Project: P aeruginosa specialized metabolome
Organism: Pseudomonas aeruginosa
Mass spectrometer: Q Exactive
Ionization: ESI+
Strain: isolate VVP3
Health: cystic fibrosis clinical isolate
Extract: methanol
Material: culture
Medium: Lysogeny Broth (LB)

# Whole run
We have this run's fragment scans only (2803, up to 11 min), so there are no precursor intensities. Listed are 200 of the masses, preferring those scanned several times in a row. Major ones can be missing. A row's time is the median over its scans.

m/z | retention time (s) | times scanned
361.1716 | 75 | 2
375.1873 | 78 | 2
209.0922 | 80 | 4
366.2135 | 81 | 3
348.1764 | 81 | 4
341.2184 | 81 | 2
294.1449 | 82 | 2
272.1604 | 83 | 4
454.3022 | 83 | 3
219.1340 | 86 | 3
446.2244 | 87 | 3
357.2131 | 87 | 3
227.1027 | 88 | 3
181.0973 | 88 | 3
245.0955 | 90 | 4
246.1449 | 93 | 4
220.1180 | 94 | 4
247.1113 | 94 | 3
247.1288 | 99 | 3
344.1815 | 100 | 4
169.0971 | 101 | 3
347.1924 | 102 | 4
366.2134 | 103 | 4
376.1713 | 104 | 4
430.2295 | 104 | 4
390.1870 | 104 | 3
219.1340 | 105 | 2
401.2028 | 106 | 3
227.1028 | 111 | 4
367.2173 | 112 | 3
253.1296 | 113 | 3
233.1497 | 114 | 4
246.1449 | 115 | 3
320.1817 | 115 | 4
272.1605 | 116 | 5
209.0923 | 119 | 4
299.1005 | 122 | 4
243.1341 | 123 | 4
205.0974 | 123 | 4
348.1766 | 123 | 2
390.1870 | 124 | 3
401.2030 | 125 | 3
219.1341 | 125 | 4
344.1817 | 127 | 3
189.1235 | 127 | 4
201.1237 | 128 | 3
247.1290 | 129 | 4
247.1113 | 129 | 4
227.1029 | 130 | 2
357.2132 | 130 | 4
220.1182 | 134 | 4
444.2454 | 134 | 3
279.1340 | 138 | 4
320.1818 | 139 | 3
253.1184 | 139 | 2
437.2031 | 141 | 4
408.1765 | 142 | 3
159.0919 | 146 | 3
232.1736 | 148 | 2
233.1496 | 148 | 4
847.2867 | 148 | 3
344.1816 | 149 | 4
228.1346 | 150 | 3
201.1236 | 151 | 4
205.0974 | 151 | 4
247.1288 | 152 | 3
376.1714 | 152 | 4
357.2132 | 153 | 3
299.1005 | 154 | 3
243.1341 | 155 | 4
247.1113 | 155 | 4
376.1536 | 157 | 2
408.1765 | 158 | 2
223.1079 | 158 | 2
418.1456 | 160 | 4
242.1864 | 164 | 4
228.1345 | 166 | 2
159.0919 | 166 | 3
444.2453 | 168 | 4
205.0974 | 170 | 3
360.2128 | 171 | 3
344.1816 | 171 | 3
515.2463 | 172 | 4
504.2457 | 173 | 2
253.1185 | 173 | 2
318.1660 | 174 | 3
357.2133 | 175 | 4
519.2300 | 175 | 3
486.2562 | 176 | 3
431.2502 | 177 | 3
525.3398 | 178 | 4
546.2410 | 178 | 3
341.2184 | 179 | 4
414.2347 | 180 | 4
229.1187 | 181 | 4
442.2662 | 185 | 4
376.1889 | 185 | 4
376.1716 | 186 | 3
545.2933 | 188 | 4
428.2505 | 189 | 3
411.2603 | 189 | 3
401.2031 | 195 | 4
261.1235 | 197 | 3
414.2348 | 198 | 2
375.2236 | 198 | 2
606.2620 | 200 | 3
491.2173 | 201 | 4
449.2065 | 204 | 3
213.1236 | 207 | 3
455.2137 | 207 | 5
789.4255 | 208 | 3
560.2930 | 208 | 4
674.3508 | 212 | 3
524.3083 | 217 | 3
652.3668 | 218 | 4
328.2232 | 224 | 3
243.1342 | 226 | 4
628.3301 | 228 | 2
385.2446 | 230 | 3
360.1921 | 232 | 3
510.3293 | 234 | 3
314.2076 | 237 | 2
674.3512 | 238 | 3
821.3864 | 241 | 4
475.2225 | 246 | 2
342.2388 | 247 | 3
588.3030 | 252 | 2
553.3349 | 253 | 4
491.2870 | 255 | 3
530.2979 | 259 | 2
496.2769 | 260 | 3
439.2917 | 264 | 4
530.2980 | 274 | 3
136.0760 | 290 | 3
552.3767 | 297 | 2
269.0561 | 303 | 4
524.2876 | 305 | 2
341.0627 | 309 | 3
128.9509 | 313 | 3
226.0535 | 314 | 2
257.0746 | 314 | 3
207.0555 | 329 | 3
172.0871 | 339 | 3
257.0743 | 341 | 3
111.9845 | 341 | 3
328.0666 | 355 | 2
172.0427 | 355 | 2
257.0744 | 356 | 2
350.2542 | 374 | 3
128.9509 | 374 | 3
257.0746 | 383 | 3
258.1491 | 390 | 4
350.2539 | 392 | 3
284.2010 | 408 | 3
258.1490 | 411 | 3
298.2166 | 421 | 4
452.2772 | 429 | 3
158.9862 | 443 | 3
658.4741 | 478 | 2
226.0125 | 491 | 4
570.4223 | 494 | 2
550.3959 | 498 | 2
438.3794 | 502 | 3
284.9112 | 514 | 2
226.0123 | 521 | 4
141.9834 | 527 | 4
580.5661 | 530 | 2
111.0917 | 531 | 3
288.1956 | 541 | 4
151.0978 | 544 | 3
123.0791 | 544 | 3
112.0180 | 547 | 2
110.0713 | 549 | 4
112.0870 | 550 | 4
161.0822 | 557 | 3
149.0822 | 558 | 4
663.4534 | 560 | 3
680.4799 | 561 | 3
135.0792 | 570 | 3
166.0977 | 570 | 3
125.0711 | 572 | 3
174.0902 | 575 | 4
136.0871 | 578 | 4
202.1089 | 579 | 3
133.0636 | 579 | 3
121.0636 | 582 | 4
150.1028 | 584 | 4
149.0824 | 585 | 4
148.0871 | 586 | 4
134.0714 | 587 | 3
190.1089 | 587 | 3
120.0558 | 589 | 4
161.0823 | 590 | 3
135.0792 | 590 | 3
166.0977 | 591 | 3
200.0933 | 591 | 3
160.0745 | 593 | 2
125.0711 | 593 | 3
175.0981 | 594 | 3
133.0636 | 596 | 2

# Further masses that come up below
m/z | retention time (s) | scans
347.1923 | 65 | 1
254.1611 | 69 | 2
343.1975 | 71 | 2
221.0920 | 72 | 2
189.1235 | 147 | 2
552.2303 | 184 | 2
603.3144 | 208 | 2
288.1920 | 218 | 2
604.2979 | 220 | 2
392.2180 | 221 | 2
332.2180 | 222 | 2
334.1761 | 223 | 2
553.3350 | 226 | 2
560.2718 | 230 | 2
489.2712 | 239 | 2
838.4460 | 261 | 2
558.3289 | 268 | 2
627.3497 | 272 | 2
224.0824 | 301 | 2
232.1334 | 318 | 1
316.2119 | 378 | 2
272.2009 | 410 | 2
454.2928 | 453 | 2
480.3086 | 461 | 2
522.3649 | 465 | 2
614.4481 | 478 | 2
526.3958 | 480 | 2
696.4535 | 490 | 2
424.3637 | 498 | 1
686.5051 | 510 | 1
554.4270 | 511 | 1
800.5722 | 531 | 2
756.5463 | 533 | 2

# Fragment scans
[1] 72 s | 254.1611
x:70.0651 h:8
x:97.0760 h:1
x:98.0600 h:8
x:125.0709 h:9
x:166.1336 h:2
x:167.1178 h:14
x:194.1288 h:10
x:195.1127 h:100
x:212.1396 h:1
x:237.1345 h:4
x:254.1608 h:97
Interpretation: [M+H]+ of C11H19N5O2; a weak lead is Verpacamide A, NC(N)=NCCCC1NC(=O)C2CCCN2C1=O or something close to it. Class: Carboxylic acids and derivatives.
Peak formulas, by exact mass:
  70.0651 = C4H8N+ (C7H12N4O2 lost)
  98.0600 = C5H8NO+ (C6H12N4O lost)
  125.0709 = C6H9N2O+ (C5H11N3O lost)
  167.1178 = C9H15N2O+ (C2H5N3O lost)
  194.1288 = C10H16N3O+ (CH4N2O lost)
  195.1127 = C10H15N2O2+ (CH5N3 lost)
  237.1345 = C11H17N4O2+ (NH3 lost)
  254.1608 = C11H20N5O2+ (precursor)

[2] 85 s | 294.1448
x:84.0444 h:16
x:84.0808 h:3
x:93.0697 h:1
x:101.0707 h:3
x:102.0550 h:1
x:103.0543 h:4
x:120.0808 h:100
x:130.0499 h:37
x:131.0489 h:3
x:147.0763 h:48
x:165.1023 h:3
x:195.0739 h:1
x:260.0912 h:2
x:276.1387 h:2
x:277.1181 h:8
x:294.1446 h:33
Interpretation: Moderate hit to Phe-Gln, NC(=O)CCC(NC(=O)C(N)Cc1ccccc1)C(=O)O; C14H19N3O4 as [M+H]+. The formula is firmer than the structure. Class: Organic acids and derivatives > Carboxylic acids and derivatives.
Peak formulas, by exact mass:
  84.0444 = C4H6NO+
  84.0808 = C5H10N+
  101.0707 = C4H9N2O+ (C10H11NO3 lost)
  120.0808 = C8H10N+ (C6H10N2O4 lost)
  130.0499 = C5H8NO3+ (C9H12N2O lost)
  131.0489 = C9H7O+ (C5H13N3O3 lost)
  147.0763 = C5H11N2O3+ (C9H9NO lost)
  165.1023 = C9H13N2O+ (C5H7NO3 lost)
  277.1181 = C14H17N2O4+ (NH3 lost)
  294.1446 = C14H20N3O4+ (precursor)

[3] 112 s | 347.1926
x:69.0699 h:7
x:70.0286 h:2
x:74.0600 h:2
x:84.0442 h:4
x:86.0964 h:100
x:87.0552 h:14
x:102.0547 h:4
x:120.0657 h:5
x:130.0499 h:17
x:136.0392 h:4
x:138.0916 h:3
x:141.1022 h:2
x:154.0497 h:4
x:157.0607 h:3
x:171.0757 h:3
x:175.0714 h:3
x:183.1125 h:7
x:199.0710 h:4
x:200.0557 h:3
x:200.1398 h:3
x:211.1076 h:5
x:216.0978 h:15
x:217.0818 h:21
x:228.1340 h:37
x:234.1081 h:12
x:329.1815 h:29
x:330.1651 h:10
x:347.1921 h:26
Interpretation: [M+H]+ of C14H26N4O6; a weak lead is Ile-Asn-Thr, CCC(C)C(N)C(=O)NC(CC(N)=O)C(=O)NC(C(=O)O)C(C)O or something close to it. Class: Polypeptides.
Peak formulas, by exact mass:
  69.0699 = C5H9+
  86.0964 = C5H12N+
  87.0552 = C3H7N2O+
  120.0657 = C4H10NO3+
  130.0499 = C5H8NO3+
  154.0497 = C7H8NO3+ (C7H19N3O3 lost)
  183.1125 = C9H15N2O2+ (C5H12N2O4 lost)
  211.1076 = C10H15N2O3+ (C4H12N2O3 lost)
  216.0978 = C8H14N3O4+ (C6H13NO2 lost)
  217.0818 = C8H13N2O5+ (C6H14N2O lost)
  228.1340 = C10H18N3O3+ (C4H9NO3 lost)
  234.1081 = C8H16N3O5+ (C6H11NO lost)
  329.1815 = C14H25N4O5+ (H2O lost)
  330.1651 = C14H24N3O6+ (NH3 lost)
  347.1921 = C14H27N4O6+ (precursor)
Candidates for C14H26N4O6 [M+H]+, with the chance of each:
  Ile-Asn-Thr, CCC(C)C(N)C(=O)NC(CC(N)=O)C(=O)NC(C(=O)O)C(C)O: 0.42
  Leu-Asn-Thr, CC(C)CC(N)C(=O)NC(CC(N)=O)C(=O)NC(C(=O)O)C(C)O: 0.07
  something else: 0.51

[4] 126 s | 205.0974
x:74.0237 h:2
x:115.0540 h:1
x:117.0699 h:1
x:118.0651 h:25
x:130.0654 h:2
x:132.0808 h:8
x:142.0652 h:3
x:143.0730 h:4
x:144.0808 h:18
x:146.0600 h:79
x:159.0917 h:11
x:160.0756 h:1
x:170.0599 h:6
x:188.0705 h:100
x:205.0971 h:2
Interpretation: Tryptophan, C11H12N2O2, [M+H]+, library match (level 2). SMILES C(=O)(O)C(N)Cc1c[nH]c2ccccc12 Could also be O=C(O)CNCc1c[nH]c2ccccc12. (Indoles and derivatives).
Peak formulas, by exact mass:
  74.0237 = C2H4NO2+ (C9H9N lost)
  115.0540 = C9H7+ (C2H6N2O2 lost)
  117.0699 = C9H9+ (C2H4N2O2 lost)
  118.0651 = C8H8N+ (C3H5NO2 lost)
  130.0654 = C9H8N+ (C2H5NO2 lost)
  132.0808 = C9H10N+ (C2H3NO2 lost)
  142.0652 = C10H8N+ (CH5NO2 lost)
  144.0808 = C10H10N+ (CH3NO2 lost)
  146.0600 = C9H8NO+ (C2H5NO lost)
  159.0917 = C10H11N2+ (CH2O2 lost)
  160.0756 = C10H10NO+ (CH3NO lost)
  170.0599 = C11H8NO+ (H2O + NH3 lost)
  188.0705 = C11H10NO2+ (NH3 lost)
  205.0971 = C11H13N2O2+ (precursor)

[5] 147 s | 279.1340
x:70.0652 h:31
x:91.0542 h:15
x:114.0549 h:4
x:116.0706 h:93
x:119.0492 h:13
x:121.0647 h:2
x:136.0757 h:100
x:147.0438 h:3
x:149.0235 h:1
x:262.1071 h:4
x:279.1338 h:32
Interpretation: Level 2: tyrosyl-proline | C14H18N2O4 | [M+H]+ | C1CCC(C(=O)O)N1C(=O)C(N)Cc1ccc(O)cc1. Compound class: Organic acids and derivatives > Carboxylic acids and derivatives.
Peak formulas, by exact mass:
  70.0652 = C4H8N+ pyrrolinium (proline/pyrrolidine immonium)
  91.0542 = C7H7+ benzyl/tropylium
  114.0549 = C5H8NO2+ (piece *N1CCCC1C(=O)O)
  116.0706 = C5H10NO2+ (piece *N1CCCC1C(=O)O)
  119.0492 = C8H7O+ (C6H12N2O3 lost)
  121.0647 = C8H9O+ (C6H10N2O3 lost)
  136.0757 = C8H10NO+ tyrosine immonium
  147.0438 = C9H7O2+ (C5H12N2O2 lost)
  262.1071 = C14H16NO4+ (NH3 lost)
  279.1338 = C14H19N2O4+ (precursor)

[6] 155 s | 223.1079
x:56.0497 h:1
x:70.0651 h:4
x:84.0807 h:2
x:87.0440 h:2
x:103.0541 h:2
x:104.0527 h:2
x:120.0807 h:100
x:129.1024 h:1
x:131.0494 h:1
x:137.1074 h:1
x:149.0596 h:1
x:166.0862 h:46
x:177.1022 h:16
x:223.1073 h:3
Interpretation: [M+H]+, C11H14N2O3, NCC(=O)NC(Cc1ccccc1)C(=O)O, Glycyl-L-phenylalanine [level 2]. (Organic acids and derivatives / Carboxylic acids and derivatives).
Peak formulas, by exact mass:
  103.0541 = C8H7+ (C3H8N2O3 lost)
  120.0807 = C8H10N+ phenylalanine immonium
  131.0494 = C9H7O+ (C2H8N2O2 lost)
  149.0596 = C9H9O2+ (piece *C(Cc1ccccc1)C(=O)O)
  166.0862 = C9H12NO2+ (piece *NC(Cc1ccccc1)C(=O)O)
  177.1022 = C10H13N2O+ (CH2O2 lost)
  223.1073 = C11H15N2O3+ (precursor)

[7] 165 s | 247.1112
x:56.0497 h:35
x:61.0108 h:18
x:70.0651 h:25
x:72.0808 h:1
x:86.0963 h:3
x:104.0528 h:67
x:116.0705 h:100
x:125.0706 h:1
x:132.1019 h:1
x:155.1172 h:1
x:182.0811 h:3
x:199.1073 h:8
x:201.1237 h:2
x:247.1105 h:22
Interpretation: [M+H]+ of C10H18N2O3S; probably Methionylproline, CSCCC(N)C(=O)N1CCCC1C(=O)O or a near isomer. Class: Carboxylic acids and derivatives.
Peak formulas, by exact mass:
  56.0497 = C3H6N+ (C7H13NO3S lost)
  61.0108 = C2H5S+ (C8H14N2O3 lost)
  70.0651 = C4H8N+ (C6H11NO3S lost)
  104.0528 = C4H10NS+ (C6H9NO3 lost)
  116.0705 = C5H10NO2+ (C5H9NOS lost)
  199.1073 = C9H15N2O3+ (CH4S lost)
  247.1105 = C10H19N2O3S+ (precursor)

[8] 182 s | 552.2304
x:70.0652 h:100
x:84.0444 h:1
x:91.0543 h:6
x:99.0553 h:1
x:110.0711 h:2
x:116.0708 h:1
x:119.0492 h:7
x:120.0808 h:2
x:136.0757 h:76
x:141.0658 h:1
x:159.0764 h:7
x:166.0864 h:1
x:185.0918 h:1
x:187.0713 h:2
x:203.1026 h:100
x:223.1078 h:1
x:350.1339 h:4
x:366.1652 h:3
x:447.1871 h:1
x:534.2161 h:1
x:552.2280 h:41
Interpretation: [M+H]+ of C24H33N5O10; a weak lead is CC(NC(=O)C(N)CC(=O)O)C(=O)NC(Cc1ccc(O)cc1)C(=O)N1CCCC1C(=O)NC(CO)C(=O)O or something close to it. Class: Polypeptides.
Peak formulas, by exact mass:
  70.0652 = C4H8N+
  91.0543 = C7H7+
  119.0492 = C8H7O+
  136.0757 = C8H10NO+
  159.0764 = C6H11N2O3+
  203.1026 = C8H15N2O4+
  350.1339 = C16H20N3O6+
  552.2280 = C24H34N5O10+ (precursor)
Candidates for C24H33N5O10 [M+H]+, with the chance of each:
  CC(NC(=O)C(N)CC(=O)O)C(=O)NC(Cc1ccc(O)cc1)C(=O)N1CCCC1C(=O)NC(CO)C(=O)O: 0.24
  NCC(=O)NC(CCC(=O)O)C(=O)NC(Cc1ccc(O)cc1)C(=O)N1CCCC1C(=O)NC(CO)C(=O)O (in silico): 0.03
  something else: 0.73

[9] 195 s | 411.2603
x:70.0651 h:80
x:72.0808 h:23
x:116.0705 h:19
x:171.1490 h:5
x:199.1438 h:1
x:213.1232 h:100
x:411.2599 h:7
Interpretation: [M+H]+ of C20H34N4O5; probably CC(C)C(N)C(=O)NC(C(=O)N1CCCC1C(=O)N1CCCC1C(=O)O)C(C)C or a near isomer. Class: Polypeptides.
Peak formulas, by exact mass:
  70.0651 = C4H8N+
  72.0808 = C4H10N+
  116.0705 = C5H10NO2+
  171.1490 = C9H19N2O+
  213.1232 = C10H17N2O3+ (C10H18N2O2 lost)
  411.2599 = C20H35N4O5+ (precursor)

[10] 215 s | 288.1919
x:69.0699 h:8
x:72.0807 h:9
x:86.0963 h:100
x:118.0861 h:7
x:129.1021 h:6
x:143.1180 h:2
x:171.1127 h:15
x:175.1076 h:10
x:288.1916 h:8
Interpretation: [M+H]+ of C13H25N3O4; a weak lead is Ile-Gly-Val, CCC(C)C(N)C(=O)NCC(=O)NC(C(=O)O)C(C)C or something close to it. Class: Polypeptides.
Peak formulas, by exact mass:
  69.0699 = C5H9+
  72.0807 = C4H10N+
  86.0963 = C5H12N+
  118.0861 = C5H12NO2+ (C8H14N2O2 lost)
  129.1021 = C6H13N2O+ (C7H13NO3 lost)
  171.1127 = C8H15N2O2+ (C5H11NO2 lost)
  175.1076 = C7H15N2O3+ (C6H11NO lost)
  288.1916 = C13H26N3O4+ (precursor)

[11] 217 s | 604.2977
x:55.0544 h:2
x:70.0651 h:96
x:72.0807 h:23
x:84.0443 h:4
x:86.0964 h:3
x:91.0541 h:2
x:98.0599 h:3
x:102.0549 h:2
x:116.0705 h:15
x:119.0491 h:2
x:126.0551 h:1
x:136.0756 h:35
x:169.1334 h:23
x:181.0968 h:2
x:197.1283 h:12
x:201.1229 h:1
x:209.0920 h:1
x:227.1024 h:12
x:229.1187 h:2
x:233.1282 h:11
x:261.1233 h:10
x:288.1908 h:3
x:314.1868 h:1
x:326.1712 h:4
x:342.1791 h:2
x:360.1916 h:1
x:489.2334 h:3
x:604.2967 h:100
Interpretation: [M+H]+ of C29H41N5O9; probably beta-casochemotide-1, CC(C)C(NC(=O)C1CCCN1C(=O)C(N)Cc1ccc(O)cc1)C(=O)NC(CCC(=O)O)C(=O)N1CCCC1C(=O)O or a near isomer. Class: Polypeptides.
Peak formulas, by exact mass:
  70.0651 = C4H8N+
  72.0807 = C4H10N+
  84.0443 = C4H6NO+
  116.0705 = C5H10NO2+
  136.0756 = C8H10NO+
  169.1334 = C9H17N2O+
  197.1283 = C10H17N2O2+
  227.1024 = C10H15N2O4+
  233.1282 = C13H17N2O2+
  261.1233 = C14H17N2O3+
  326.1712 = C15H24N3O5+
  604.2967 = C29H42N5O9+ (precursor)

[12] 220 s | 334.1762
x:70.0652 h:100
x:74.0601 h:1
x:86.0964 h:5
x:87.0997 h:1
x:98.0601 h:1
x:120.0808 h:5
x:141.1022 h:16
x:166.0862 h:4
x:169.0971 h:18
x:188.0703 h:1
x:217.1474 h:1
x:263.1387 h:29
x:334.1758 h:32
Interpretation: [M+H]+ of C17H23N3O4; probably Ala-Pro-Phe, CC(N)C(=O)N1CCCC1C(=O)NC(Cc1ccccc1)C(=O)O or a near isomer. Class: Polypeptides.
Peak formulas, by exact mass:
  70.0652 = C4H8N+
  86.0964 = C5H12N+
  120.0808 = C8H10N+
  141.1022 = C7H13N2O+ (C10H11NO3 lost)
  169.0971 = C8H13N2O2+ (C9H11NO2 lost)
  263.1387 = C14H19N2O3+ (C3H5NO lost)
  334.1758 = C17H24N3O4+ (precursor)

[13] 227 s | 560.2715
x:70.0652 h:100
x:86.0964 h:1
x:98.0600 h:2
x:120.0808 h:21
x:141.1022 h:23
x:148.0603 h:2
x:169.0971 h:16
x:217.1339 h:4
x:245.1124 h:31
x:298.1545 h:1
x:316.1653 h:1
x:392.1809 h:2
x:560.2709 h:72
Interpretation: [M+H]+ of C27H37N5O8; probably CC(N)C(=O)N1CCCC1C(=O)NC(Cc1ccccc1)C(=O)N1CCCC1C(=O)NC(CCC(=O)O)C(=O)O or a near isomer. Class: Polypeptides.
Peak formulas, by exact mass:
  70.0652 = C4H8N+
  120.0808 = C8H10N+
  141.1022 = C7H13N2O+
  169.0971 = C8H13N2O2+
  245.1124 = C10H17N2O5+
  560.2709 = C27H38N5O8+ (precursor)

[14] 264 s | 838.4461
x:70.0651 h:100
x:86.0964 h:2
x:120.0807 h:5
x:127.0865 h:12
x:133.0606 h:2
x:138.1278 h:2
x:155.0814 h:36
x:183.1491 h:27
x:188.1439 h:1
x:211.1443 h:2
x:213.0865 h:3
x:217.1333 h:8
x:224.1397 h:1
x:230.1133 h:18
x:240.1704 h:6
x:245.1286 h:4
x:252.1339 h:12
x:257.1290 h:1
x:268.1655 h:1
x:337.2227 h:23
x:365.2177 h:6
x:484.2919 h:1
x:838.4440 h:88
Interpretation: [M+H]+ of C41H59N9O10; a weak lead is CCC(C)C(NC(=O)C1CCCN1C(=O)CNC(=O)C1CCCN1C(=O)C(Cc1ccccc1)NC(=O)C1CCCN1)C(=O)N1CCCC1C(=O)NC(CC(N)=O)C(=O)O or something close to it. Class: Peptidomimetics.
Peak formulas, by exact mass:
  70.0651 = C4H8N+
  120.0807 = C8H10N+
  127.0865 = C6H11N2O+
  155.0814 = C7H11N2O2+
  183.1491 = C10H19N2O+
  217.1333 = C13H17N2O+
  230.1133 = C9H16N3O4+
  240.1704 = C12H22N3O2+
  252.1339 = C12H18N3O3+
  838.4440 = C41H60N9O10+ (precursor)
Candidates for C41H59N9O10 [M+H]+, with the chance of each:
  CCC(C)C(NC(=O)C1CCCN1C(=O)CNC(=O)C1CCCN1C(=O)C(Cc1ccccc1)NC(=O)C1CCCN1)C(=O)N1CCCC1C(=O)NC(CC(N)=O)C(=O)O: 0.42
  CC(C)CC(NC(=O)C1CCCN1C(=O)CNC(=O)C1CCCN1C(=O)C(Cc1ccccc1)NC(=O)C1CCCN1)C(=O)N1CCCC1C(=O)NC(CC(N)=O)C(=O)O (in silico): 0.03
  something else: 0.55

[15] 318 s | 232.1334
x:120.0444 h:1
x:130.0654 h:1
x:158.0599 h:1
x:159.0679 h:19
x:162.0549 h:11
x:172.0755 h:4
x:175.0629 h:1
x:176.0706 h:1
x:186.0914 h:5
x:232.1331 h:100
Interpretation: Tentatively 1-hydroxy-2-pentylquinolin-4-one, CCCCCc1cc(=O)c2ccccc2n1O (C14H17NO2, [M+H]+). Class: Quinolines and derivatives.
Peak formulas, by exact mass:
  159.0679 = C10H9NO+•
  162.0549 = C9H8NO2+ (C5H10 lost)
  172.0755 = C11H10NO+ (C3H8O lost)
  186.0914 = C12H12NO+ (C2H6O lost)
  232.1331 = C14H18NO2+ (precursor)
Candidates for C14H17NO2 [M+H]+, with the chance of each:
  1-hydroxy-2-pentylquinolin-4-one, CCCCCc1cc(=O)c2ccccc2n1O: 0.51
  something else: 0.49

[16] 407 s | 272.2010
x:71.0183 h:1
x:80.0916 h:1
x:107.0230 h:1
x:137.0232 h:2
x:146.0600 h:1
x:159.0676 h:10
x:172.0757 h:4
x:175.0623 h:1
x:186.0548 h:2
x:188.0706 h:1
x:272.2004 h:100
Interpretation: [M+H]+ of C18H25NO; a weak lead is 2-Nonylquinolin-4(1h)-One, CCCCCCCCCc1cc(=O)c2ccccc2[nH]1 or something close to it. Class: Quinolines and derivatives.
Peak formulas, by exact mass:
  146.0600 = C9H8NO+ (C9H18 lost)
  159.0676 = C10H9NO+•
  172.0757 = C11H10NO+ (C7H16 lost)
  272.2004 = C18H26NO+ (precursor)
Candidates for C18H25NO [M+H]+, with the chance of each:
  2-Nonylquinolin-4(1h)-One, CCCCCCCCCc1cc(=O)c2ccccc2[nH]1: 0.36
  something else: 0.64

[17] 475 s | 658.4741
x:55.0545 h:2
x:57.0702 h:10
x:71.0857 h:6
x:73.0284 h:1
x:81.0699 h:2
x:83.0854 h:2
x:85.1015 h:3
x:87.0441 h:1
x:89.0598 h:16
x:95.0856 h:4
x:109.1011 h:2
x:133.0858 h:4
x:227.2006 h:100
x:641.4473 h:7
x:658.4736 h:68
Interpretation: [M+NH4]+ of C32H64O12; probably CCCCCCCCCCCC(=O)OCCOCCOCCOCCOCCOCCOCCOCCOCCOCCO or a near isomer. Class: Fatty Acyls.
Peak formulas, by exact mass:
  57.0702 = C4H9+
  71.0857 = C5H11+
  89.0598 = C4H9O2+
  133.0858 = C6H13O3+
  227.2006 = C14H27O2+
  641.4473 = C32H65O12+ (NH3 lost)
  658.4736 = C32H68NO12+ (precursor)

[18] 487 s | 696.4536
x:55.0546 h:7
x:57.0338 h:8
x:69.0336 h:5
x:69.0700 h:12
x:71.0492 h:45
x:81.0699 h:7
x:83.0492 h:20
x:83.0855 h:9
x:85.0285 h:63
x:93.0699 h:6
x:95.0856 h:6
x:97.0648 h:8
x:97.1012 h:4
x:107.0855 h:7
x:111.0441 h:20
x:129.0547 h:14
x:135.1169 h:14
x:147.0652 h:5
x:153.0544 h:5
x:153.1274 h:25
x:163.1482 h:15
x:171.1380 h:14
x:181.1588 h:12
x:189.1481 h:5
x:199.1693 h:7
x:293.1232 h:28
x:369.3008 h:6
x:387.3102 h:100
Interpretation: [M+NH4]+ of C34H62O13; a weak lead is CCCCCCCCCC(CC(=O)OC(CCCCCCC)CC(=O)O)OC1OC(C)C(O)C(O)C1OC1OC(C)C(O)C(O)C1O or something close to it. Class: Fatty Acyls.
Peak formulas, by exact mass:
  55.0546 = C4H7+
  57.0338 = C3H5O+
  69.0336 = C4H5O+
  69.0700 = C5H9+
  71.0492 = C4H7O+
  81.0699 = C6H9+
  83.0492 = C5H7O+
  83.0855 = C6H11+
  85.0285 = C4H5O2+
  93.0699 = C7H9+
  95.0856 = C7H11+
  97.0648 = C6H9O+
  97.1012 = C7H13+
  107.0855 = C8H11+
  111.0441 = C6H7O2+
  129.0547 = C6H9O3+
  135.1169 = C10H15+
  147.0652 = C6H11O4+
  153.0544 = C8H9O3+
  153.1274 = C10H17O+
  163.1482 = C12H19+
  171.1380 = C10H19O2+
  181.1588 = C12H21O+
  189.1481 = C10H21O3+
  199.1693 = C12H23O2+
  293.1232 = C12H21O8+
  369.3008 = C22H41O4+
  387.3102 = C22H43O5+
Candidates for C34H62O13 [M+NH4]+, with the chance of each:
  CCCCCCCCCC(CC(=O)OC(CCCCCCC)CC(=O)O)OC1OC(C)C(O)C(O)C1OC1OC(C)C(O)C(O)C1O: 0.08
  CCCCCCCCCC(CC(=O)O)OC(=O)CC(CCCCCCC)OC1OC(C)C(O)C(O)C1OC1OC(C)C(O)C(O)C1O: 0.05
  something else: 0.87

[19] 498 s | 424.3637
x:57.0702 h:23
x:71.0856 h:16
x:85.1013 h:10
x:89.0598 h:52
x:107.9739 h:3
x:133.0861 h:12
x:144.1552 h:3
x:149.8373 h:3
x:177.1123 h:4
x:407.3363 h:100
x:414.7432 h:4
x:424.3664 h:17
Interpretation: [M+NH4]+ of C22H46O6; probably Laureth-5, CCCCCCCCCCCCOCCOCCOCCOCCOCCO or a near isomer. Class: Organooxygen compounds.
Peak formulas, by exact mass:
  57.0702 = C4H9+
  71.0856 = C5H11+
  85.1013 = C6H13+
  407.3363 = C22H47O6+ (NH3 lost)
  424.3664 = C22H50NO6+ (precursor)

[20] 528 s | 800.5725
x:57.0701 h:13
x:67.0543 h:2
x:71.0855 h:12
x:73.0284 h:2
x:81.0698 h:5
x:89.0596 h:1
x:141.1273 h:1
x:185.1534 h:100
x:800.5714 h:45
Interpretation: Tentatively CCCCCCCCC(=O)OCCOCCOCCOCCOCCOCCOCCOCCOCCOCCOCCOC(=O)CCCCCCCC (C40H78O14, [M+NH4]+). Class: Glycerolipids.
Peak formulas, by exact mass:
  57.0701 = C4H9+
  71.0855 = C5H11+
  81.0698 = C6H9+
  185.1534 = C11H21O2+
  800.5714 = C40H82NO14+ (precursor)
Candidates for C40H78O14 [M+NH4]+, with the chance of each:
  CCCCCCCCC(=O)OCCOCCOCCOCCOCCOCCOCCOCCOCCOCCOCCOC(=O)CCCCCCCC: 0.54
  something else: 0.46

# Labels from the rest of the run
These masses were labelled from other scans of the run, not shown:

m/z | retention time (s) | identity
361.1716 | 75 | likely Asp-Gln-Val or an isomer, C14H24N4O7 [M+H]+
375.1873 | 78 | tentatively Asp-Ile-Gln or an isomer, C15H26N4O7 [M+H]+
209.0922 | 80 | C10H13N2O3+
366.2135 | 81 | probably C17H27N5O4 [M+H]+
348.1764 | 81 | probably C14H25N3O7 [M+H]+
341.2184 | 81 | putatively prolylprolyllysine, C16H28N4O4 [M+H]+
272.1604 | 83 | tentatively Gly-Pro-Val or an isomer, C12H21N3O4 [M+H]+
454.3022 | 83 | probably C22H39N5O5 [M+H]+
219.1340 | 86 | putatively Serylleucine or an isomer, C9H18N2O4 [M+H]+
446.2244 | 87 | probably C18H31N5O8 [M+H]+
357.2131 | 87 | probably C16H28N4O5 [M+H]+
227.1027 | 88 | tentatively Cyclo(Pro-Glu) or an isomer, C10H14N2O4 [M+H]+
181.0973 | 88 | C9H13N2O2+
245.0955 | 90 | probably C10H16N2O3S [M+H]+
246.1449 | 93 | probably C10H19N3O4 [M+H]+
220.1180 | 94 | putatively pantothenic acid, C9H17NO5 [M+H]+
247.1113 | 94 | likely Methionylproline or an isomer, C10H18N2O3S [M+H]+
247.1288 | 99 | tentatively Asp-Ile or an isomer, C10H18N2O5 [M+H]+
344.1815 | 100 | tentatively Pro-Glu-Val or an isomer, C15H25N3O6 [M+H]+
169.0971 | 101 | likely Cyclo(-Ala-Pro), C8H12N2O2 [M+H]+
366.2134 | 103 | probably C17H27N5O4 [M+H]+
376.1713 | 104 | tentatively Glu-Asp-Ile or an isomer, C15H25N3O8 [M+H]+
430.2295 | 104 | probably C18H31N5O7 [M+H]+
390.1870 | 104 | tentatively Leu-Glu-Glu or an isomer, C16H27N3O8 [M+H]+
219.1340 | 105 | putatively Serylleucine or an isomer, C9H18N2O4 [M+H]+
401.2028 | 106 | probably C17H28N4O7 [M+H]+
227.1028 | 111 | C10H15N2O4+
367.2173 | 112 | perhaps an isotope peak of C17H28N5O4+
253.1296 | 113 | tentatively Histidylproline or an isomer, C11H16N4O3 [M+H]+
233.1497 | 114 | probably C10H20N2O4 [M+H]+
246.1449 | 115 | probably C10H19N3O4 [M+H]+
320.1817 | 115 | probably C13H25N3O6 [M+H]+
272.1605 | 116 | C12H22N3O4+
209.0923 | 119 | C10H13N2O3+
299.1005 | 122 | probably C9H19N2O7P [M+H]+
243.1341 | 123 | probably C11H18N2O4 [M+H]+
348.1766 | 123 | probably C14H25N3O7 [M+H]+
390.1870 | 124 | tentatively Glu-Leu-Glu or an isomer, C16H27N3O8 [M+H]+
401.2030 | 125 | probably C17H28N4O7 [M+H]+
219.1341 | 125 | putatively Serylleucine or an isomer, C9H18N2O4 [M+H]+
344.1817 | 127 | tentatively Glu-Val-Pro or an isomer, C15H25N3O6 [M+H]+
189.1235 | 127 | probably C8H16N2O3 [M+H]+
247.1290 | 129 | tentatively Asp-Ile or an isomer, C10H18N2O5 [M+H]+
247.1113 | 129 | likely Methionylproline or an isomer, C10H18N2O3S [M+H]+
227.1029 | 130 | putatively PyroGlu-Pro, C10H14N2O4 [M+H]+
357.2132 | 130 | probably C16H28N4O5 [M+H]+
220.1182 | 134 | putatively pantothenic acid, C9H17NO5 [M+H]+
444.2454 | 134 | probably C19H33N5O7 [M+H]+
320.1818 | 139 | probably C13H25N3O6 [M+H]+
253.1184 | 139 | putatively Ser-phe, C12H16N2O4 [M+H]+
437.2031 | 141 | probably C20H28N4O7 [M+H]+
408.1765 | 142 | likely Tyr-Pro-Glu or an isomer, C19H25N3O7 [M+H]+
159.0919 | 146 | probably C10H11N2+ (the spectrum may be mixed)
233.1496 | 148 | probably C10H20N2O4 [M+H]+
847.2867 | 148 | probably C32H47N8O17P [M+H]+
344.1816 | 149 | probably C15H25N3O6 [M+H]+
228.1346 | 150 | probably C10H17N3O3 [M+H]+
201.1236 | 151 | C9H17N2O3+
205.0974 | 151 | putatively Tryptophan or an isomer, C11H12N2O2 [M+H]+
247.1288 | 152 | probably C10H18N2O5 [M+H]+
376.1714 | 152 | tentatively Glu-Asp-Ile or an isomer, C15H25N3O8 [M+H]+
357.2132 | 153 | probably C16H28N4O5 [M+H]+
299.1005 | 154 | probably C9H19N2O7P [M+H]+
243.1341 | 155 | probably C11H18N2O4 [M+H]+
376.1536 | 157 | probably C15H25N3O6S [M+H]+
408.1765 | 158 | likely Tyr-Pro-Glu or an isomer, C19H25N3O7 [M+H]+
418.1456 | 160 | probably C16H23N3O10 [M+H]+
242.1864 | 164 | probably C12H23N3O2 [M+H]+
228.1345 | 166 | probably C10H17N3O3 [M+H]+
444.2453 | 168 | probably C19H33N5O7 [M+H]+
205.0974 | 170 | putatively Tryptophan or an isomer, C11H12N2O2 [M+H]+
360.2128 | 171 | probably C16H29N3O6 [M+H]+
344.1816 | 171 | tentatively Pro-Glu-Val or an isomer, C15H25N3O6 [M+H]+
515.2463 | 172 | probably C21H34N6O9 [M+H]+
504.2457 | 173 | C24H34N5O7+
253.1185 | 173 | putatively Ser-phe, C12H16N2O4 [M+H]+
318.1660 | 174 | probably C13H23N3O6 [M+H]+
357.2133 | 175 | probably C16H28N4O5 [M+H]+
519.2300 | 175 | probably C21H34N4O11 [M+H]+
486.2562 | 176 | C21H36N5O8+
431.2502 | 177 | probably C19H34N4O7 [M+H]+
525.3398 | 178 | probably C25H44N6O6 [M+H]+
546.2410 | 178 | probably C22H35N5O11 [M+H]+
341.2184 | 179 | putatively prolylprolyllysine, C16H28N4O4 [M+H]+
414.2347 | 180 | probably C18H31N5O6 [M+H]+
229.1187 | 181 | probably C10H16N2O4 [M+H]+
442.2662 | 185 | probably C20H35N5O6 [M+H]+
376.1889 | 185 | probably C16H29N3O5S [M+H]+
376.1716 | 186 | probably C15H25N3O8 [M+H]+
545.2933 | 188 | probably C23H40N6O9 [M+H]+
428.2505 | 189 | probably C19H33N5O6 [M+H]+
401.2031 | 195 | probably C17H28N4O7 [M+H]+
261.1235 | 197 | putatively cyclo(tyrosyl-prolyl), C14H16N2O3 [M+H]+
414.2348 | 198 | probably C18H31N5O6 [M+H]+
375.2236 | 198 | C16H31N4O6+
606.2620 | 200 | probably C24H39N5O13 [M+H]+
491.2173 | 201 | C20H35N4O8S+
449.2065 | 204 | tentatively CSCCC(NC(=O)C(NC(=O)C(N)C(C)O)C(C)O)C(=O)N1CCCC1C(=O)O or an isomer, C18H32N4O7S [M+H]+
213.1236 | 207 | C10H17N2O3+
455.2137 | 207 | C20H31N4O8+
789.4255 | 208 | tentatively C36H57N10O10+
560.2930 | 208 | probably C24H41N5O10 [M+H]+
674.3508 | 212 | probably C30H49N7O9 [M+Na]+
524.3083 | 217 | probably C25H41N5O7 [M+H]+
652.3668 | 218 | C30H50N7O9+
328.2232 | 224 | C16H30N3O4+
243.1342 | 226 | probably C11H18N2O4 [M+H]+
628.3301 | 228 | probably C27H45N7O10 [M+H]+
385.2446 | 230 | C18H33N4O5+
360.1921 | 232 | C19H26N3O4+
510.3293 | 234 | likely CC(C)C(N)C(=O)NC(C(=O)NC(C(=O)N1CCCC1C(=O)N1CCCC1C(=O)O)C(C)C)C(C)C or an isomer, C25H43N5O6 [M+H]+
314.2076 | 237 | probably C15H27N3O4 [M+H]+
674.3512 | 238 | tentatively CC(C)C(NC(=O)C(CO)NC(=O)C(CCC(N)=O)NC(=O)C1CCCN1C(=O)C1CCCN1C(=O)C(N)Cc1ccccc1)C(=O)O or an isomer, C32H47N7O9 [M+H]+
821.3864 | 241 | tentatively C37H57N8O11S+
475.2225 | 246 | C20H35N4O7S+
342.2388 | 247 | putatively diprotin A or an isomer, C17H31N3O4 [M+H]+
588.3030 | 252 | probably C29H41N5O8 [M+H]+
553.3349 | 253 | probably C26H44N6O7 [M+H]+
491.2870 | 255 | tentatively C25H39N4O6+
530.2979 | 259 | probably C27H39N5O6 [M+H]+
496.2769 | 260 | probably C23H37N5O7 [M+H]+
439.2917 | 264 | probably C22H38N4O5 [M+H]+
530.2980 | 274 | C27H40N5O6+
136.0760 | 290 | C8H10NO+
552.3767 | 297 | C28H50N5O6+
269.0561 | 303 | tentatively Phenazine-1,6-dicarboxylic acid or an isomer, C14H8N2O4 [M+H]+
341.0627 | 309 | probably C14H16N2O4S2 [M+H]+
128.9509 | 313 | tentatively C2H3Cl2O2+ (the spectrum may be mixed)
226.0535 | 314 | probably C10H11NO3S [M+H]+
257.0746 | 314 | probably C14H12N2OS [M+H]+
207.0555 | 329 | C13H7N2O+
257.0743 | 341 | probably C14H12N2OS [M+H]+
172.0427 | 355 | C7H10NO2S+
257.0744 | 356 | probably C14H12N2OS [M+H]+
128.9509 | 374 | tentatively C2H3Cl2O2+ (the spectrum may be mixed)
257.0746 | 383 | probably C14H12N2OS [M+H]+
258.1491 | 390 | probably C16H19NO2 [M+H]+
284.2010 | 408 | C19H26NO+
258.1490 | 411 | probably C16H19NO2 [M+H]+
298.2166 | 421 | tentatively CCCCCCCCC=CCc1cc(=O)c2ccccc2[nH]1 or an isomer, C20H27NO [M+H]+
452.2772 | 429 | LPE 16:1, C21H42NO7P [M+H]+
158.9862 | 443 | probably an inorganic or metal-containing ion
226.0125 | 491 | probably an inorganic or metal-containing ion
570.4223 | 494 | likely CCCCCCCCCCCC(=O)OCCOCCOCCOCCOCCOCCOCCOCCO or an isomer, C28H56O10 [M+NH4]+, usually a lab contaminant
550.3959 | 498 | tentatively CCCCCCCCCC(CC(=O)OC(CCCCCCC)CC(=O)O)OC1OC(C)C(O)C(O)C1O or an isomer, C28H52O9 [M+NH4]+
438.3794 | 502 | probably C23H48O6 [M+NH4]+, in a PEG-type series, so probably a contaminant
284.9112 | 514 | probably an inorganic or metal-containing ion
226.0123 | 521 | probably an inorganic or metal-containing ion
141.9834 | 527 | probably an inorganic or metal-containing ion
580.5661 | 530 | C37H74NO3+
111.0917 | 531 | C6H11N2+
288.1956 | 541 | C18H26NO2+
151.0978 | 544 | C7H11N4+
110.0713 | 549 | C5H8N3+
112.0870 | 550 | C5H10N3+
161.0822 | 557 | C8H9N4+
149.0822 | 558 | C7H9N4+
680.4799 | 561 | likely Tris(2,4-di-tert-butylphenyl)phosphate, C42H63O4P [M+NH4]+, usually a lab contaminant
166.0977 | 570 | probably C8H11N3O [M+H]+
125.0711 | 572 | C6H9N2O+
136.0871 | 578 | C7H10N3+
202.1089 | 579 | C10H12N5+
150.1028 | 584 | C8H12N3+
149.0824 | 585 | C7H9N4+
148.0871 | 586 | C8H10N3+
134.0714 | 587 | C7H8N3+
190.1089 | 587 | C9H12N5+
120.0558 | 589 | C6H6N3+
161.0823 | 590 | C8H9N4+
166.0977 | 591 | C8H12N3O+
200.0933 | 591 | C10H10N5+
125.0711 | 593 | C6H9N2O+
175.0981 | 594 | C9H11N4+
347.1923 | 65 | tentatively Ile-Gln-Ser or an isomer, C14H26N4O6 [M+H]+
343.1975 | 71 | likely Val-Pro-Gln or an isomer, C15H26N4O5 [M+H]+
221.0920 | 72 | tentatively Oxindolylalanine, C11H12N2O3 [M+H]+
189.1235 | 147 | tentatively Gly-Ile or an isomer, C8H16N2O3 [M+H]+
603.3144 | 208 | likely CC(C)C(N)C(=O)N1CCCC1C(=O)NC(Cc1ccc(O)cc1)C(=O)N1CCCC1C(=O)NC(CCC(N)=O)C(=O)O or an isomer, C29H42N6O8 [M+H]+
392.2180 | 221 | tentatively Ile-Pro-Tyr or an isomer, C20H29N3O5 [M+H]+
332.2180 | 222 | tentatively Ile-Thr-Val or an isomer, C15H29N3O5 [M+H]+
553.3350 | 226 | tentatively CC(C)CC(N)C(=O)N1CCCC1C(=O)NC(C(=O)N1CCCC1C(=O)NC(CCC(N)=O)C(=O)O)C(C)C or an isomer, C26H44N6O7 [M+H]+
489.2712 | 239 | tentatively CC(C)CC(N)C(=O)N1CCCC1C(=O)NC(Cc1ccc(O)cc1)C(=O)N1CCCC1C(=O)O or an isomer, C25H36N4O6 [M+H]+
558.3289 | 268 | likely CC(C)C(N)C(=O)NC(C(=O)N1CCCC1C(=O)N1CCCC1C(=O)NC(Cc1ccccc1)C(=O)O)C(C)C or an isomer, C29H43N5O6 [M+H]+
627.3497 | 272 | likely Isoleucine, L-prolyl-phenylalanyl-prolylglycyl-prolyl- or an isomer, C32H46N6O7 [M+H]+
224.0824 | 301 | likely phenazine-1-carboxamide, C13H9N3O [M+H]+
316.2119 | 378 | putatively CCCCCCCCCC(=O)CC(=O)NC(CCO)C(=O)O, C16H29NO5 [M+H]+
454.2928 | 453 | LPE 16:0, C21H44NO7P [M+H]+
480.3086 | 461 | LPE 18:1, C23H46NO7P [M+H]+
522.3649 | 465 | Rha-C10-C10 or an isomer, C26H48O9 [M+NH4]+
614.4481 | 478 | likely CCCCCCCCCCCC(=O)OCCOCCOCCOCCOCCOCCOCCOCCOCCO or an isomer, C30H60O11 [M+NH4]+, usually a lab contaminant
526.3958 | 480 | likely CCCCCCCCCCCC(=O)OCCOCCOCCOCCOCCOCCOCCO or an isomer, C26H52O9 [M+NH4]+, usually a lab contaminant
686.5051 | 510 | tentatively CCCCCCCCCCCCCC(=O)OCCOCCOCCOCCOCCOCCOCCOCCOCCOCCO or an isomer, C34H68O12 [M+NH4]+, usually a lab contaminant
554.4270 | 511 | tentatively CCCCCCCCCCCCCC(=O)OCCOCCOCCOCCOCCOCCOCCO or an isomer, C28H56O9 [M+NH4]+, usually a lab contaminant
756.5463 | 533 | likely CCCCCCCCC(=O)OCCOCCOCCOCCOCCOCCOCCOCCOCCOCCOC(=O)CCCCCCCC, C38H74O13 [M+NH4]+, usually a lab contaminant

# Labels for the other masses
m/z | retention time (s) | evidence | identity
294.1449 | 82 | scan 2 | tentatively Phe-Gln or an isomer, C14H19N3O4 [M+H]+
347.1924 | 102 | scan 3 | tentatively Ile-Asn-Thr or an isomer, C14H26N4O6 [M+H]+
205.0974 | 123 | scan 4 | putatively Tryptophan or an isomer, C11H12N2O2 [M+H]+
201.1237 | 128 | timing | probably [M+H-H2O]+ of the molecule that gives 219.1341 (putatively Serylleucine or an isomer)
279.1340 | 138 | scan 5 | putatively tyrosyl-proline, C14H18N2O4 [M+H]+
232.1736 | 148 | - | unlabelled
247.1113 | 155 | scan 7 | likely Methionylproline or an isomer, C10H18N2O3S [M+H]+
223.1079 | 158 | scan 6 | putatively Glycyl-L-phenylalanine, C11H14N2O3 [M+H]+
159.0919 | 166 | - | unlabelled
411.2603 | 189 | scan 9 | likely CC(C)C(N)C(=O)NC(C(=O)N1CCCC1C(=O)N1CCCC1C(=O)O)C(C)C or an isomer, C20H34N4O5 [M+H]+
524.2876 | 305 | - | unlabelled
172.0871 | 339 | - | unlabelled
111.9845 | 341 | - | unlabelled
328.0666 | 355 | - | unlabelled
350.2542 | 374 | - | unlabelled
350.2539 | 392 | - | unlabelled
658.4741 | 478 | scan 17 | likely CCCCCCCCCCCC(=O)OCCOCCOCCOCCOCCOCCOCCOCCOCCOCCO or an isomer, C32H64O12 [M+NH4]+, usually a lab contaminant
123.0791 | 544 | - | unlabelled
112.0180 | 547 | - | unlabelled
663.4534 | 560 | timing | probably [M+H]+ of the molecule that gives 680.4799 (likely Tris(2,4-di-tert-butylphenyl)phosphate), usually a lab contaminant
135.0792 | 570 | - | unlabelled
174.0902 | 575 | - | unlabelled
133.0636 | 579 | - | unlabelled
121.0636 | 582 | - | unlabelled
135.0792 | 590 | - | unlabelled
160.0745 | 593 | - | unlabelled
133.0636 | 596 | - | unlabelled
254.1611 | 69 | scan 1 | tentatively Verpacamide A or an isomer, C11H19N5O2 [M+H]+
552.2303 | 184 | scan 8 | tentatively CC(NC(=O)C(N)CC(=O)O)C(=O)NC(Cc1ccc(O)cc1)C(=O)N1CCCC1C(=O)NC(CO)C(=O)O or an isomer, C24H33N5O10 [M+H]+
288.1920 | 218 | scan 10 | tentatively Ile-Gly-Val or an isomer, C13H25N3O4 [M+H]+
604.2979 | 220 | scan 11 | likely beta-casochemotide-1 or an isomer, C29H41N5O9 [M+H]+
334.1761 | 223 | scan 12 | likely Ala-Pro-Phe or an isomer, C17H23N3O4 [M+H]+
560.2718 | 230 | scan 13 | likely CC(N)C(=O)N1CCCC1C(=O)NC(Cc1ccccc1)C(=O)N1CCCC1C(=O)NC(CCC(=O)O)C(=O)O or an isomer, C27H37N5O8 [M+H]+
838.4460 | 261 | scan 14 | tentatively CCC(C)C(NC(=O)C1CCCN1C(=O)CNC(=O)C1CCCN1C(=O)C(Cc1ccccc1)NC(=O)C1CCCN1)C(=O)N1CCCC1C(=O)NC(CC(N)=O)C(=O)O or an isomer, C41H59N9O10 [M+H]+
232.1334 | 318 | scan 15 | tentatively 1-hydroxy-2-pentylquinolin-4-one, C14H17NO2 [M+H]+
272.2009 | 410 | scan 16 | tentatively 2-Nonylquinolin-4(1h)-One or an isomer, C18H25NO [M+H]+
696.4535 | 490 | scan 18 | tentatively CCCCCCCCCC(CC(=O)OC(CCCCCCC)CC(=O)O)OC1OC(C)C(O)C(O)C1OC1OC(C)C(O)C(O)C1O or an isomer, C34H62O13 [M+NH4]+
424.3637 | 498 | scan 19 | likely Laureth-5 or an isomer, C22H46O6 [M+NH4]+, usually a lab contaminant
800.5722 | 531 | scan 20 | tentatively CCCCCCCCC(=O)OCCOCCOCCOCCOCCOCCOCCOCCOCCOCCOCCOC(=O)CCCCCCCC, C40H78O14 [M+NH4]+, usually a lab contaminant

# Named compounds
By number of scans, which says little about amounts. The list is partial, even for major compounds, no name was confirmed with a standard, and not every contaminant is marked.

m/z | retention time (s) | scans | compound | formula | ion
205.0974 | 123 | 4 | putatively Tryptophan or an isomer | C11H12N2O2 | [M+H]+
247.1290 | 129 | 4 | tentatively Asp-Ile or an isomer | C10H18N2O5 | [M+H]+
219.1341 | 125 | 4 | putatively Serylleucine or an isomer | C9H18N2O4 | [M+H]+
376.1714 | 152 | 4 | tentatively Glu-Asp-Ile or an isomer | C15H25N3O8 | [M+H]+
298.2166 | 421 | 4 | tentatively CCCCCCCCC=CCc1cc(=O)c2ccccc2[nH]1 or an isomer | C20H27NO | [M+H]+
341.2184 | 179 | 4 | putatively prolylprolyllysine | C16H28N4O4 | [M+H]+
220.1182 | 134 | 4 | putatively pantothenic acid | C9H17NO5 | [M+H]+
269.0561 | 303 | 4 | tentatively Phenazine-1,6-dicarboxylic acid or an isomer | C14H8N2O4 | [M+H]+
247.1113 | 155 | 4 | likely Methionylproline or an isomer | C10H18N2O3S | [M+H]+
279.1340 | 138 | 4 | putatively tyrosyl-proline | C14H18N2O4 | [M+H]+
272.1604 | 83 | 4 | tentatively Gly-Pro-Val or an isomer | C12H21N3O4 | [M+H]+
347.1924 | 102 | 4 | tentatively Ile-Asn-Thr or an isomer | C14H26N4O6 | [M+H]+
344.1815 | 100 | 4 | tentatively Pro-Glu-Val or an isomer | C15H25N3O6 | [M+H]+
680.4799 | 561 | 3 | likely Tris(2,4-di-tert-butylphenyl)phosphate, usually a lab contaminant | C42H63O4P | [M+NH4]+
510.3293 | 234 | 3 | likely CC(C)C(N)C(=O)NC(C(=O)NC(C(=O)N1CCCC1C(=O)N1CCCC1C(=O)O)C(C)C)C(C)C or an isomer | C25H43N5O6 | [M+H]+
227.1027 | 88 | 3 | tentatively Cyclo(Pro-Glu) or an isomer | C10H14N2O4 | [M+H]+
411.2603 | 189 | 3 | likely CC(C)C(N)C(=O)NC(C(=O)N1CCCC1C(=O)N1CCCC1C(=O)O)C(C)C or an isomer | C20H34N4O5 | [M+H]+
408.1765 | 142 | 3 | likely Tyr-Pro-Glu or an isomer | C19H25N3O7 | [M+H]+
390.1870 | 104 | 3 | tentatively Leu-Glu-Glu or an isomer | C16H27N3O8 | [M+H]+
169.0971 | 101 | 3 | likely Cyclo(-Ala-Pro) | C8H12N2O2 | [M+H]+
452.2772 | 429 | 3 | LPE 16:1 | C21H42NO7P | [M+H]+
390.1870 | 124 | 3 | tentatively Glu-Leu-Glu or an isomer | C16H27N3O8 | [M+H]+
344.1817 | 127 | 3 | tentatively Glu-Val-Pro or an isomer | C15H25N3O6 | [M+H]+
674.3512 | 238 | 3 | tentatively CC(C)C(NC(=O)C(CO)NC(=O)C(CCC(N)=O)NC(=O)C1CCCN1C(=O)C1CCCN1C(=O)C(N)Cc1ccccc1)C(=O)O or an isomer | C32H47N7O9 | [M+H]+
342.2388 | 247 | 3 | putatively diprotin A or an isomer | C17H31N3O4 | [M+H]+
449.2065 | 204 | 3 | tentatively CSCCC(NC(=O)C(NC(=O)C(N)C(C)O)C(C)O)C(=O)N1CCCC1C(=O)O or an isomer | C18H32N4O7S | [M+H]+
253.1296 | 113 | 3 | tentatively Histidylproline or an isomer | C11H16N4O3 | [M+H]+
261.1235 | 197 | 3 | putatively cyclo(tyrosyl-prolyl) | C14H16N2O3 | [M+H]+
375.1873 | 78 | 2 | tentatively Asp-Ile-Gln or an isomer | C15H26N4O7 | [M+H]+
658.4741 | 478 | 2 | likely CCCCCCCCCCCC(=O)OCCOCCOCCOCCOCCOCCOCCOCCOCCOCCO or an isomer, usually a lab contaminant | C32H64O12 | [M+NH4]+
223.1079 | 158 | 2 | putatively Glycyl-L-phenylalanine | C11H14N2O3 | [M+H]+
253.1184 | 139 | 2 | putatively Ser-phe | C12H16N2O4 | [M+H]+
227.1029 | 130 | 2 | putatively PyroGlu-Pro | C10H14N2O4 | [M+H]+
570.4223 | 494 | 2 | likely CCCCCCCCCCCC(=O)OCCOCCOCCOCCOCCOCCOCCOCCO or an isomer, usually a lab contaminant | C28H56O10 | [M+NH4]+
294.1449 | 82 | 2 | tentatively Phe-Gln or an isomer | C14H19N3O4 | [M+H]+
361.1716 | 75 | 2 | likely Asp-Gln-Val or an isomer | C14H24N4O7 | [M+H]+
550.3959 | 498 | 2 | tentatively CCCCCCCCCC(CC(=O)OC(CCCCCCC)CC(=O)O)OC1OC(C)C(O)C(O)C1O or an isomer | C28H52O9 | [M+NH4]+
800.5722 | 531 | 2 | tentatively CCCCCCCCC(=O)OCCOCCOCCOCCOCCOCCOCCOCCOCCOCCOCCOC(=O)CCCCCCCC, usually a lab contaminant | C40H78O14 | [M+NH4]+
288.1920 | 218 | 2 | tentatively Ile-Gly-Val or an isomer | C13H25N3O4 | [M+H]+
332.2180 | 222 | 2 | tentatively Ile-Thr-Val or an isomer | C15H29N3O5 | [M+H]+
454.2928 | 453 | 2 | LPE 16:0 | C21H44NO7P | [M+H]+
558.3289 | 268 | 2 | likely CC(C)C(N)C(=O)NC(C(=O)N1CCCC1C(=O)N1CCCC1C(=O)NC(Cc1ccccc1)C(=O)O)C(C)C or an isomer | C29H43N5O6 | [M+H]+
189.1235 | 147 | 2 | tentatively Gly-Ile or an isomer | C8H16N2O3 | [M+H]+
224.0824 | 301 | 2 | likely phenazine-1-carboxamide | C13H9N3O | [M+H]+
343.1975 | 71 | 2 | likely Val-Pro-Gln or an isomer | C15H26N4O5 | [M+H]+
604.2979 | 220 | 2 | likely beta-casochemotide-1 or an isomer | C29H41N5O9 | [M+H]+
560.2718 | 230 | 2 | likely CC(N)C(=O)N1CCCC1C(=O)NC(Cc1ccccc1)C(=O)N1CCCC1C(=O)NC(CCC(=O)O)C(=O)O or an isomer | C27H37N5O8 | [M+H]+
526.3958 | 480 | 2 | likely CCCCCCCCCCCC(=O)OCCOCCOCCOCCOCCOCCOCCO or an isomer, usually a lab contaminant | C26H52O9 | [M+NH4]+
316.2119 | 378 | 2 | putatively CCCCCCCCCC(=O)CC(=O)NC(CCO)C(=O)O | C16H29NO5 | [M+H]+
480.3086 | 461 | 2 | LPE 18:1 | C23H46NO7P | [M+H]+
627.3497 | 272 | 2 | likely Isoleucine, L-prolyl-phenylalanyl-prolylglycyl-prolyl- or an isomer | C32H46N6O7 | [M+H]+
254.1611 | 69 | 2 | tentatively Verpacamide A or an isomer | C11H19N5O2 | [M+H]+
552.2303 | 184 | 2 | tentatively CC(NC(=O)C(N)CC(=O)O)C(=O)NC(Cc1ccc(O)cc1)C(=O)N1CCCC1C(=O)NC(CO)C(=O)O or an isomer | C24H33N5O10 | [M+H]+
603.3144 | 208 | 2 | likely CC(C)C(N)C(=O)N1CCCC1C(=O)NC(Cc1ccc(O)cc1)C(=O)N1CCCC1C(=O)NC(CCC(N)=O)C(=O)O or an isomer | C29H42N6O8 | [M+H]+
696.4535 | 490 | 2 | tentatively CCCCCCCCCC(CC(=O)OC(CCCCCCC)CC(=O)O)OC1OC(C)C(O)C(O)C1OC1OC(C)C(O)C(O)C1O or an isomer | C34H62O13 | [M+NH4]+
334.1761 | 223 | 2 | likely Ala-Pro-Phe or an isomer | C17H23N3O4 | [M+H]+
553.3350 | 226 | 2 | tentatively CC(C)CC(N)C(=O)N1CCCC1C(=O)NC(C(=O)N1CCCC1C(=O)NC(CCC(N)=O)C(=O)O)C(C)C or an isomer | C26H44N6O7 | [M+H]+
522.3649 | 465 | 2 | Rha-C10-C10 or an isomer | C26H48O9 | [M+NH4]+
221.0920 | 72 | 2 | tentatively Oxindolylalanine | C11H12N2O3 | [M+H]+
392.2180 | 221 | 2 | tentatively Ile-Pro-Tyr or an isomer | C20H29N3O5 | [M+H]+
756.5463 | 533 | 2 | likely CCCCCCCCC(=O)OCCOCCOCCOCCOCCOCCOCCOCCOCCOCCOC(=O)CCCCCCCC, usually a lab contaminant | C38H74O13 | [M+NH4]+
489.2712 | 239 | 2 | tentatively CC(C)CC(N)C(=O)N1CCCC1C(=O)NC(Cc1ccc(O)cc1)C(=O)N1CCCC1C(=O)O or an isomer | C25H36N4O6 | [M+H]+
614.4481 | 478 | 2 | likely CCCCCCCCCCCC(=O)OCCOCCOCCOCCOCCOCCOCCOCCOCCO or an isomer, usually a lab contaminant | C30H60O11 | [M+NH4]+
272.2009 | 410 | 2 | tentatively 2-Nonylquinolin-4(1h)-One or an isomer | C18H25NO | [M+H]+
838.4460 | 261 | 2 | tentatively CCC(C)C(NC(=O)C1CCCN1C(=O)CNC(=O)C1CCCN1C(=O)C(Cc1ccccc1)NC(=O)C1CCCN1)C(=O)N1CCCC1C(=O)NC(CC(N)=O)C(=O)O or an isomer | C41H59N9O10 | [M+H]+
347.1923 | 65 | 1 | tentatively Ile-Gln-Ser or an isomer | C14H26N4O6 | [M+H]+
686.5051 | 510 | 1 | tentatively CCCCCCCCCCCCCC(=O)OCCOCCOCCOCCOCCOCCOCCOCCOCCOCCO or an isomer, usually a lab contaminant | C34H68O12 | [M+NH4]+
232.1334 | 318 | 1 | tentatively 1-hydroxy-2-pentylquinolin-4-one | C14H17NO2 | [M+H]+
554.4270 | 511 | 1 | tentatively CCCCCCCCCCCCCC(=O)OCCOCCOCCOCCOCCOCCOCCO or an isomer, usually a lab contaminant | C28H56O9 | [M+NH4]+
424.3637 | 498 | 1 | likely Laureth-5 or an isomer, usually a lab contaminant | C22H46O6 | [M+NH4]+